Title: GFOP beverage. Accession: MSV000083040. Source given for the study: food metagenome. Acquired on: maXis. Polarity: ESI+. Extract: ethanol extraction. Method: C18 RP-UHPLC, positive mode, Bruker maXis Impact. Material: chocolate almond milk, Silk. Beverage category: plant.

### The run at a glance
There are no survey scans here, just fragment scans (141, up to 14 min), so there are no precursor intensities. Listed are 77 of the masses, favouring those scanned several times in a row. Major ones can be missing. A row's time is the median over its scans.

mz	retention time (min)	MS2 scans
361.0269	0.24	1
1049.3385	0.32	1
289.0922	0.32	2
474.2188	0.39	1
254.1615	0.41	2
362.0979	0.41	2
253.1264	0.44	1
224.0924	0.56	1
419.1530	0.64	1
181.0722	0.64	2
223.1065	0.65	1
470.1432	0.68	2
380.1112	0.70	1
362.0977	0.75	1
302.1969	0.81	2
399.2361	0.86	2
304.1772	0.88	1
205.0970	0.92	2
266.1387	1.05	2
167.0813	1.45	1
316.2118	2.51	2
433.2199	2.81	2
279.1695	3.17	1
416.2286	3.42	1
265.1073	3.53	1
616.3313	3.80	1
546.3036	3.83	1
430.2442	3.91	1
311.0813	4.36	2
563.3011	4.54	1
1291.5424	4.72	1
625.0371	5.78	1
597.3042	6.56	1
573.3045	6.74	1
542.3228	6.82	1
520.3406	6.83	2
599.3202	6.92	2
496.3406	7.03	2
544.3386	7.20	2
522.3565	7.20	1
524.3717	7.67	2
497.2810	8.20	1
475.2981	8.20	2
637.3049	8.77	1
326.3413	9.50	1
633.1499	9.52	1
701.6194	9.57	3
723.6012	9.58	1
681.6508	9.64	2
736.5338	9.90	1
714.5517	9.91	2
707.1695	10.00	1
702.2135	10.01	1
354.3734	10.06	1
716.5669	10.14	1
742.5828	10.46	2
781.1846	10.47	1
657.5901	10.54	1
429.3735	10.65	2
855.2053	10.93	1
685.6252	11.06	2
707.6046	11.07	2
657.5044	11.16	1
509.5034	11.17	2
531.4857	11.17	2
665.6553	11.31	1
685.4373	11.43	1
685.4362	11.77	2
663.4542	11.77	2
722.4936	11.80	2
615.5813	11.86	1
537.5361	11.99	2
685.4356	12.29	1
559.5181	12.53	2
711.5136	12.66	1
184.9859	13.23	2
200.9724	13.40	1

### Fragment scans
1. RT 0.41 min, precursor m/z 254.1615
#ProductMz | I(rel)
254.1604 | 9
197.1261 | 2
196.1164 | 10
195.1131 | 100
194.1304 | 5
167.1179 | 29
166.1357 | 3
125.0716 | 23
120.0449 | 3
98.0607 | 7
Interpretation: [M+H]+ of C11H19N5O2; a weak lead is Verpacamide A, NC(N)=NCCCC1NC(=O)C2CCCN2C1=O or something close to it. Estimated probability 0.68. Likely class: Carboxylic acids and derivatives.
Peak formulas, by exact mass: 254.1604 = precursor | 195.1131 = C10H15N2O2+ loss of CH5N3 | 167.1179 = C9H15N2O+ loss of C2H5N3O | 125.0716 = C6H9N2O+ | 98.0607 = C5H8NO+

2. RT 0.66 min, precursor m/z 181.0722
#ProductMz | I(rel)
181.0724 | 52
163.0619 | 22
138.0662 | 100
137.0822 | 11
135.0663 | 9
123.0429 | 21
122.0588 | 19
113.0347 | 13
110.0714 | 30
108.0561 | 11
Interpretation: [M+H]+ of Theobromine (C7H8N4O2); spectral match. Cn1cnc2c1c(=O)[nH]c(=O)n2C. (Organoheterocyclic compounds > Imidazopyrimidines).
Peak formulas, by exact mass: 181.0724 = precursor | 163.0619 = C7H7N4O+ loss of H2O | 138.0662 = C6H8N3O+ loss of HNCO | 137.0822 = C6H9N4+ loss of CO2 | 135.0663 = C6H7N4+ loss of CH2O2 | 123.0429 = C5H5N3O+• | 122.0588 = C5H6N4+• | 113.0347 = C4H5N2O2+ loss of C3H4N2 | 110.0714 = C5H8N3+ loss of C2HNO2 | 108.0561 = C5H6N3+ loss of C2H3NO2

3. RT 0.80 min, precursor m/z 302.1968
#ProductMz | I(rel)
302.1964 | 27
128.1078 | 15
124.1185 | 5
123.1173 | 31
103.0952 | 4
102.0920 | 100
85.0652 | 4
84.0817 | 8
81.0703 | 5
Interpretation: [M+H]+ of C15H27NO5; best candidate, uncertain: CC1(C)CC(OC(=O)CCC(=O)O)CC(C)(C)N1CCO. Estimated probability 0.66.
Peak formulas, by exact mass: 302.1964 = precursor | 128.1078 = C7H14NO+ | 123.1173 = C9H15+ | 102.0920 = C5H12NO+ | 84.0817 = C5H10N+ | 81.0703 = C6H9+
Structure candidates for C15H27NO5 [M+H]+, most likely first: CC1(C)CC(OC(=O)CCC(=O)O)CC(C)(C)N1CCO 0.66 | CC1(C)CC(O)CC(C)(C)N1CCOC(=O)CCC(=O)O 0.05 | CCON1C(C)(C)CC(OC(=O)CCC(=O)O)CC1(C)C 0.04 | CC(O)N1C(C)(C)CC(OC(=O)CCC(=O)O)CC1(C)C 0.03 | something else 0.22

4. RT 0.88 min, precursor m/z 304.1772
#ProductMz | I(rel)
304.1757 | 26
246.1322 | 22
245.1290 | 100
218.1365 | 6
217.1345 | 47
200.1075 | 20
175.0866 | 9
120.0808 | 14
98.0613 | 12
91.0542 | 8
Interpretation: Likely N=C(N)NCCCC1NC(=O)C(Cc2ccccc2)NC1=O or a close isomer (C15H21N5O2, [M+H]+). Estimated probability 0.79. Likely class: Carboxylic acids and derivatives.
Peak formulas, by exact mass: 304.1757 = precursor | 245.1290 = C14H17N2O2+ loss of CH5N3 | 217.1345 = C13H17N2O+ loss of C2H5N3O | 200.1075 = C13H14NO+ | 175.0866 = C10H11N2O+ | 120.0808 = C8H10N+ | 91.0542 = C7H7+

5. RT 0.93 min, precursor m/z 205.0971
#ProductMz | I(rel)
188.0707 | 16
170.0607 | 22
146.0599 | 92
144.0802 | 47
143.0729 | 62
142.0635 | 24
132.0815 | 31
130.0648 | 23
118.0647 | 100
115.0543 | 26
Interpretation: Neutral formula C11H12N2O2 ([M+H]+); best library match Tryptophan, SMILES C(N)(Cc1c[nH]c2ccccc12)C(=O)O. Compound class: Organoheterocyclic compounds / Indoles and derivatives.
Peak formulas, by exact mass: 188.0707 = C11H10NO2+ loss of NH3 | 170.0607 = C11H8NO+ loss of H2O + NH3 | 146.0599 = C9H8NO+ loss of C2H5NO | 144.0802 = C10H10N+ loss of CH3NO2 | 143.0729 = C10H9N+• | 132.0815 = C9H10N+ loss of C2H3NO2 | 130.0648 = C9H8N+ indolylmethyl (quinolinium) | 118.0647 = C8H8N+ loss of C3H5NO2 | 115.0543 = C9H7+ loss of C2H6N2O2

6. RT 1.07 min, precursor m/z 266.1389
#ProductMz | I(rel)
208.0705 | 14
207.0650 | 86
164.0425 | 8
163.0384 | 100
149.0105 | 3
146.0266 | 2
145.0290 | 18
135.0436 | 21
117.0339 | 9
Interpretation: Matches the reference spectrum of Caffeoylcholine. Formula C14H20NO4, ion [M]+, structure C[N+](C)(C)CCOC(=O)C=Cc1ccc(O)c(O)c1.
Peak formulas, by exact mass: 207.0650 = C11H11O4+ loss of C3H9N | 163.0384 = C9H7O3+ caffeoyl acylium | 145.0290 = C9H5O2+ | 135.0436 = C8H7O2+ | 117.0339 = C8H5O+

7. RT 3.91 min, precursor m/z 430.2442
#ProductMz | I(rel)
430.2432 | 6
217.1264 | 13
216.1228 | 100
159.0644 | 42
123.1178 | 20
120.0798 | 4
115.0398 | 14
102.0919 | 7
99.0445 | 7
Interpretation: [M+H]+ of C21H35NO8, probably COC(=O)CCC(=O)OCCN1C(C)(C)CC(OC(=O)CCC(=O)OC)CC1(C)C. Estimated probability 0.78. Likely class: Carboxylic acids and derivatives.
Peak formulas, by exact mass: 430.2432 = precursor | 216.1228 = C10H18NO4+ | 123.1178 = C9H15+ | 115.0398 = C5H7O3+ | 102.0919 = C5H12NO+ | 99.0445 = C5H7O2+
Structure candidates for C21H35NO8 [M+H]+, most likely first: COC(=O)CCC(=O)OCCN1C(C)(C)CC(OC(=O)CCC(=O)OC)CC1(C)C 0.78 | something else 0.22

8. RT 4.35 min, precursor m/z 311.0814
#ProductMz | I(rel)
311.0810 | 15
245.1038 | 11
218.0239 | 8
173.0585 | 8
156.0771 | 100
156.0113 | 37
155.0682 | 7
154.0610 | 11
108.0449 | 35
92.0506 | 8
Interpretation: [M+H]+ of C12H14N4O4S, probably Sulfadimethoxine, COc1cc(NS(=O)(=O)c2ccc(N)cc2)nc(OC)n1. Estimated probability 0.79. Likely class: Benzene and substituted derivatives.
Peak formulas, by exact mass: 311.0810 = precursor | 245.1038 = C12H13N4O2+ loss of H2O2S | 218.0239 = C6H8N3O4S+ loss of C6H7N | 156.0771 = C6H10N3O2+ | 156.0113 = C6H6NO2S+ | 154.0610 = C6H8N3O2+ | 108.0449 = C6H6NO+ | 92.0506 = C6H6N+
Structure candidates for C12H14N4O4S [M+H]+, most likely first: Sulfadimethoxine, COc1cc(NS(=O)(=O)c2ccc(N)cc2)nc(OC)n1 0.79 | sulphamoprine, COc1cc(OC)nc(NS(=O)(=O)c2ccc(N)cc2)n1 0.09 | Sulfadoxine, COc1ncnc(NS(=O)(=O)c2ccc(N)cc2)c1OC 0.05 | something else 0.07

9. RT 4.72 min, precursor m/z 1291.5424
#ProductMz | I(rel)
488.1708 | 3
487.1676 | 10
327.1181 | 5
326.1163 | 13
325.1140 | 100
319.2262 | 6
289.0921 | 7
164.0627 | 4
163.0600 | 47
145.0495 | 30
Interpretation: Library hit: Rebaudioside m; C56H90O33; [M+H]+; C=C1CC23CCC4C(C)(C(=O)OC5OC(CO)C(O)C(OC6OC(CO)C(O)C(O)C6O)C5OC5OC(CO)C(O)C(O)C5O)CCCC4(C)C2CCC1(OC1OC(CO)C(O)C(OC2OC(CO)C(O)C(O)C2O)C1OC1OC(CO)C(O)C(O)C1O)C3. No standard was run, so an isomer is possible.

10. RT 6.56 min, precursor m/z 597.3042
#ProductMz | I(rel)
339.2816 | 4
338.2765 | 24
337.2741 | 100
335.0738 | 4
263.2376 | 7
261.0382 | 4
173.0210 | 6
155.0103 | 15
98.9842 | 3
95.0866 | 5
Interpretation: A weak lead: LPI 18:2, C27H49O12P, [M+H]+. Estimated probability 0.67.
Peak formulas, by exact mass: 337.2741 = C21H37O3+ | 335.0738 = C9H20O11P+ | 263.2376 = C18H31O+ | 261.0382 = C6H14O9P+ | 173.0210 = C3H10O6P+ | 155.0103 = C3H8O5P+ | 95.0866 = C7H11+

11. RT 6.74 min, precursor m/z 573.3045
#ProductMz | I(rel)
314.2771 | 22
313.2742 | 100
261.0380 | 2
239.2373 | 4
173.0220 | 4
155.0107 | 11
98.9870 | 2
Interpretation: Probably LPI 16:0, C25H49O12P, as [M+H]+. Estimated probability 0.90.
Peak formulas, by exact mass: 313.2742 = C19H37O3+ | 155.0107 = C3H8O5P+

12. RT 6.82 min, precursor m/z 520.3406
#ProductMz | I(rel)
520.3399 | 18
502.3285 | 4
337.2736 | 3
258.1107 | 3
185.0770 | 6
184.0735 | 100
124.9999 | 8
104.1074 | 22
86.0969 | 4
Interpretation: Level 3: LPC 18:2 | C26H50NO7P | [M+H]+. Double-bond position and branching are not determined.
Peak formulas, by exact mass: 520.3399 = precursor | 184.0735 = C5H15NO4P+ | 124.9999 = C2H6O4P+ | 104.1074 = C5H14NO+ | 86.0969 = C5H12N+

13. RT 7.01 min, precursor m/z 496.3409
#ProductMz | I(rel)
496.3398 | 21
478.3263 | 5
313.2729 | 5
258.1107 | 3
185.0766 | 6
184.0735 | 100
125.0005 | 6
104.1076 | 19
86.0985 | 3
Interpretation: [M+H]+ of LPC 16:0, C24H50NO7P (rule-based lipid annotation).
Peak formulas, by exact mass: 496.3398 = precursor | 313.2729 = C19H37O3+ | 184.0735 = C5H15NO4P+ | 125.0005 = C2H6O4P+ | 104.1076 = C5H14NO+

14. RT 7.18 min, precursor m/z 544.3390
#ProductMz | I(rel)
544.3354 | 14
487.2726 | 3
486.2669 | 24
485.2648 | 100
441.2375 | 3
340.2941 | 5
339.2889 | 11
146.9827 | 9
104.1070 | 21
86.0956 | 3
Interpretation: [M+Na]+ of C26H52NO7P. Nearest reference: LPC 18:1; the fit is partial. (lysophosphatidylcholine).
Peak formulas, by exact mass: 544.3354 = precursor | 485.2648 = C23H43NaO7P+ loss of C3H9N | 441.2375 = C21H39NaO6P+ | 339.2889 = C21H39O3+ | 146.9827 = C2H5NaO4P+ | 104.1070 = C5H14NO+ | 86.0956 = C5H12N+

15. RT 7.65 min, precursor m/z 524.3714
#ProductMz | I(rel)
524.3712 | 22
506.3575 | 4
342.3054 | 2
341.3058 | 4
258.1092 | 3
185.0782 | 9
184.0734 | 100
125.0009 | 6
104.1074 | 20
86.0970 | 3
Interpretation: Fragments are those of a lysophosphatidylcholine. Mass fits LPC 18:0, C26H54NO7P, as [M+H]+. Branching and the place of the chain on the backbone are not determined.
Peak formulas, by exact mass: 524.3712 = precursor | 184.0734 = C5H15NO4P+ | 125.0009 = C2H6O4P+ | 104.1074 = C5H14NO+

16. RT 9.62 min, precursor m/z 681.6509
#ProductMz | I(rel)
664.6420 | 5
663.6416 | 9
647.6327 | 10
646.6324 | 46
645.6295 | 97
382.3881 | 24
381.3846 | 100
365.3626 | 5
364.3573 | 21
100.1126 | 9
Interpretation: [M+H]+ of C42H84N2O4; a weak lead is CCCCCCC(O)CCCCCCCCCCC(=O)NCCCCCCNC(=O)CCCCCCCCCCC(O)CCCCCC or something close to it. Estimated probability 0.51. Likely class: Fatty Acyls.
Peak formulas, by exact mass: 663.6416 = C42H83N2O3+ loss of H2O | 645.6295 = C42H81N2O2+ loss of 2 H2O | 381.3846 = C24H49N2O+ | 364.3573 = C24H46NO+ | 100.1126 = C6H14N+

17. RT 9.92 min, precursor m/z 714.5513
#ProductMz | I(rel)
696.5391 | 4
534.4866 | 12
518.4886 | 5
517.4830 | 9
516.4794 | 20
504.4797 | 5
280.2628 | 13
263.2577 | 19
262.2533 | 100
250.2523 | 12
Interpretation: A weak lead: HexCer 34:2;O3, C40H75NO9, [M+H]+. Estimated probability 0.53.
Peak formulas, by exact mass: 696.5391 = C40H74NO8+ loss of H2O | 516.4794 = C34H62NO2+ | 504.4797 = C33H62NO2+ | 280.2628 = C18H34NO+ | 262.2533 = C18H32N+

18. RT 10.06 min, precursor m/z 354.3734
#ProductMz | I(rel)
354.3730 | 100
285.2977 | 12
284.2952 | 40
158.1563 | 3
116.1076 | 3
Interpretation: Likely amylamine-C18:0, CCCCCCCCCCCCCCCCCC(=O)NCCCCC or a close isomer (C23H47NO, [M+H]+). Estimated probability 0.82. Likely class: Fatty Acyls.
Peak formulas, by exact mass: 354.3730 = precursor | 284.2952 = C18H38NO+ loss of C5H10 | 116.1076 = C6H14NO+
Structure candidates for C23H47NO [M+H]+, most likely first: amylamine-C18:0, CCCCCCCCCCCCCCCCCC(=O)NCCCCC 0.35 | N-(3-methylbutyl)octadecanamide, CCCCCCCCCCCCCCCCCC(=O)NCCC(C)C 0.05 | something else 0.60

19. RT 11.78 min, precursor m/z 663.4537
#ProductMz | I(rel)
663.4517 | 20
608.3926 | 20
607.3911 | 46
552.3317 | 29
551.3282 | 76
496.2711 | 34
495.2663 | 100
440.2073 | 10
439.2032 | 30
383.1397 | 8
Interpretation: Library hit: Tris(2,4-di-tert-butylphenyl)phosphate; C42H63O4P; [M+H]+; CC(C)(C)c1ccc(OP(=O)(Oc2ccc(C(C)(C)C)cc2C(C)(C)C)Oc2ccc(C(C)(C)C)cc2C(C)(C)C)c(C(C)(C)C)c1. Class: Organic acids and derivatives / Organic phosphoric acids and derivatives.
Peak formulas, by exact mass: 663.4517 = precursor | 607.3911 = C38H56O4P+ loss of C4H8 | 551.3282 = C34H48O4P+ | 495.2663 = C30H40O4P+ | 439.2032 = C26H32O4P+ | 383.1397 = C22H24O4P+

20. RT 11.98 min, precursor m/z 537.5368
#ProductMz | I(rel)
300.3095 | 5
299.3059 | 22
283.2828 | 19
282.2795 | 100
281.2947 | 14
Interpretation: [M+H]+ of C34H68N2O2; a weak lead is N-[2-(hexadecanoylamino)ethyl]hexadecanamide, CCCCCCCCCCCCCCCC(=O)NCCNC(=O)CCCCCCCCCCCCCCC or something close to it. Estimated probability 0.68. Likely class: Fatty Acyls.
Peak formulas, by exact mass: 299.3059 = C18H39N2O+ | 282.2795 = C18H36NO+ | 281.2947 = C18H37N2+

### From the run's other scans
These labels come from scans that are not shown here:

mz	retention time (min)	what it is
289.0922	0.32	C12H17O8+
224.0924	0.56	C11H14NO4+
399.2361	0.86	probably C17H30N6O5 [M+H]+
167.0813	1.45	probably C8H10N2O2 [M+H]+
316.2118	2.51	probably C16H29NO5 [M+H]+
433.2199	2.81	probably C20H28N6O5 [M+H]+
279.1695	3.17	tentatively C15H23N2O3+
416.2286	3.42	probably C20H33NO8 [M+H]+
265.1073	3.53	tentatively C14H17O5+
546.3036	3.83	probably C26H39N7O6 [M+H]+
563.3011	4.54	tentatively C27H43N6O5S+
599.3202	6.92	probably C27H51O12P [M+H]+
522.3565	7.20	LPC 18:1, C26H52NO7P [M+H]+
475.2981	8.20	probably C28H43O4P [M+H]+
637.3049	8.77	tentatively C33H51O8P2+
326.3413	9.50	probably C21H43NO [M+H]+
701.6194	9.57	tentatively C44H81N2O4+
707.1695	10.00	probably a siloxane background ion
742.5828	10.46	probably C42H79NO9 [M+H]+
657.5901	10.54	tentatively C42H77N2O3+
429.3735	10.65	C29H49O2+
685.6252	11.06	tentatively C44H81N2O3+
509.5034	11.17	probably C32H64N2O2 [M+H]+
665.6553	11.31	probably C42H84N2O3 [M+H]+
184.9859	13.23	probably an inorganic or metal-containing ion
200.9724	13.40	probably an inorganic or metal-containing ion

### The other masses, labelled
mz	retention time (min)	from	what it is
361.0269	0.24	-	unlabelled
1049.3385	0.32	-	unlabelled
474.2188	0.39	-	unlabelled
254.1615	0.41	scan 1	tentatively Verpacamide A or an isomer, C11H19N5O2 [M+H]+
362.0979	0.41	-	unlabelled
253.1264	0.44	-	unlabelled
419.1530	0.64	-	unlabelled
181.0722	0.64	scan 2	putatively Theobromine, C7H8N4O2 [M+H]+
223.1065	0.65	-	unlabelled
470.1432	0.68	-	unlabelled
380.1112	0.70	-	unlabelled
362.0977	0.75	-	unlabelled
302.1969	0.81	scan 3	tentatively CC1(C)CC(OC(=O)CCC(=O)O)CC(C)(C)N1CCO, C15H27NO5 [M+H]+, usually a lab contaminant
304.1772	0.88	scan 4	likely N=C(N)NCCCC1NC(=O)C(Cc2ccccc2)NC1=O or an isomer, C15H21N5O2 [M+H]+
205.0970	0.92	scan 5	putatively Tryptophan, C11H12N2O2 [M+H]+
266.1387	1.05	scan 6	putatively Caffeoylcholine, C14H20NO4 [M]+
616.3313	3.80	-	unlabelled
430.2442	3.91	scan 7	likely COC(=O)CCC(=O)OCCN1C(C)(C)CC(OC(=O)CCC(=O)OC)CC1(C)C, C21H35NO8 [M+H]+, usually a lab contaminant
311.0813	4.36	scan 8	likely Sulfadimethoxine, C12H14N4O4S [M+H]+, often an added standard
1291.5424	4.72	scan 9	putatively Rebaudioside m or an isomer, C56H90O33 [M+H]+
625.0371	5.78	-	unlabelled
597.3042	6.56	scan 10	tentatively LPI 18:2, C27H49O12P [M+H]+
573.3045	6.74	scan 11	likely LPI 16:0, C25H49O12P [M+H]+
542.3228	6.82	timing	probably [M+Na]+ of the molecule that gives 520.3406 (LPC 18:2)
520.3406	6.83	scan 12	LPC 18:2, C26H50NO7P [M+H]+
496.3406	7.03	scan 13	LPC 16:0, C24H50NO7P [M+H]+
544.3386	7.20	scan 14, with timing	probably [M+Na]+ of the molecule that gives 522.3565 (LPC 18:1)
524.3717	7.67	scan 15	LPC 18:0, C26H54NO7P [M+H]+
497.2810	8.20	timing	probably [M+Na]+ of the molecule that gives 475.2981 (C28H43O4P)
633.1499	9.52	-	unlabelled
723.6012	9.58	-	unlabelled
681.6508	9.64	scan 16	tentatively CCCCCCC(O)CCCCCCCCCCC(=O)NCCCCCCNC(=O)CCCCCCCCCCC(O)CCCCCC or an isomer, C42H84N2O4 [M+H]+, usually a lab contaminant
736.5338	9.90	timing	probably [M+Na]+ of the molecule that gives 714.5517 (tentatively HexCer 34:2;O3)
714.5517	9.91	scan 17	tentatively HexCer 34:2;O3, C40H75NO9 [M+H]+
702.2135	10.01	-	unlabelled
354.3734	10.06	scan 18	likely amylamine-C18:0 or an isomer, C23H47NO [M+H]+
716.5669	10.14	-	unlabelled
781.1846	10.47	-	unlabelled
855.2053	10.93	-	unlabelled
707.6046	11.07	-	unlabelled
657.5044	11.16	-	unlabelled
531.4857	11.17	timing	probably [M+Na]+ of the molecule that gives 509.5034 (C32H64N2O2)
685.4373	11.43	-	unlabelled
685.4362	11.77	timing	probably [M+Na]+ of the molecule that gives 663.4542 (putatively Tris(2,4-di-tert-butylphenyl)phosphate), usually a lab contaminant
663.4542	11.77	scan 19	putatively Tris(2,4-di-tert-butylphenyl)phosphate, C42H63O4P [M+H]+, usually a lab contaminant
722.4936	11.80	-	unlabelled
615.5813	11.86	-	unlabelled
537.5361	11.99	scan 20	tentatively N-[2-(hexadecanoylamino)ethyl]hexadecanamide or an isomer, C34H68N2O2 [M+H]+, usually a lab contaminant
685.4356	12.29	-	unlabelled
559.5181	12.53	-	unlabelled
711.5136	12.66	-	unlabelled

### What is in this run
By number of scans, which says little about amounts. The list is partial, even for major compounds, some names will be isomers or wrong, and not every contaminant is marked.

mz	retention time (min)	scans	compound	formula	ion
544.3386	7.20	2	LPC 18:1	C26H52NO7P	probably [M+Na]+
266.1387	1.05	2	putatively Caffeoylcholine	C14H20NO4	[M]+
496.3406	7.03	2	LPC 16:0	C24H50NO7P	[M+H]+
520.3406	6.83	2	LPC 18:2	C26H50NO7P	[M+H]+
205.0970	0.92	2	putatively Tryptophan	C11H12N2O2	[M+H]+
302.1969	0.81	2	tentatively CC1(C)CC(OC(=O)CCC(=O)O)CC(C)(C)N1CCO, usually a lab contaminant	C15H27NO5	[M+H]+
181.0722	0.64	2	putatively Theobromine	C7H8N4O2	[M+H]+
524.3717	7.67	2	LPC 18:0	C26H54NO7P	[M+H]+
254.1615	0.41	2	tentatively Verpacamide A or an isomer	C11H19N5O2	[M+H]+
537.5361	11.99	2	tentatively N-[2-(hexadecanoylamino)ethyl]hexadecanamide or an isomer, usually a lab contaminant	C34H68N2O2	[M+H]+
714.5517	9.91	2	tentatively HexCer 34:2;O3	C40H75NO9	[M+H]+
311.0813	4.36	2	likely Sulfadimethoxine, often an added standard	C12H14N4O4S	[M+H]+
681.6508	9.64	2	tentatively CCCCCCC(O)CCCCCCCCCCC(=O)NCCCCCCNC(=O)CCCCCCCCCCC(O)CCCCCC or an isomer, usually a lab contaminant	C42H84N2O4	[M+H]+
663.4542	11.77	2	putatively Tris(2,4-di-tert-butylphenyl)phosphate, usually a lab contaminant	C42H63O4P	[M+H]+
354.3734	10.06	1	likely amylamine-C18:0 or an isomer	C23H47NO	[M+H]+
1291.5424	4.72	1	putatively Rebaudioside m or an isomer	C56H90O33	[M+H]+
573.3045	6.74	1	likely LPI 16:0	C25H49O12P	[M+H]+
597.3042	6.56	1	tentatively LPI 18:2	C27H49O12P	[M+H]+
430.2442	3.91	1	likely COC(=O)CCC(=O)OCCN1C(C)(C)CC(OC(=O)CCC(=O)OC)CC1(C)C, usually a lab contaminant	C21H35NO8	[M+H]+
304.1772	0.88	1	likely N=C(N)NCCCC1NC(=O)C(Cc2ccccc2)NC1=O or an isomer	C15H21N5O2	[M+H]+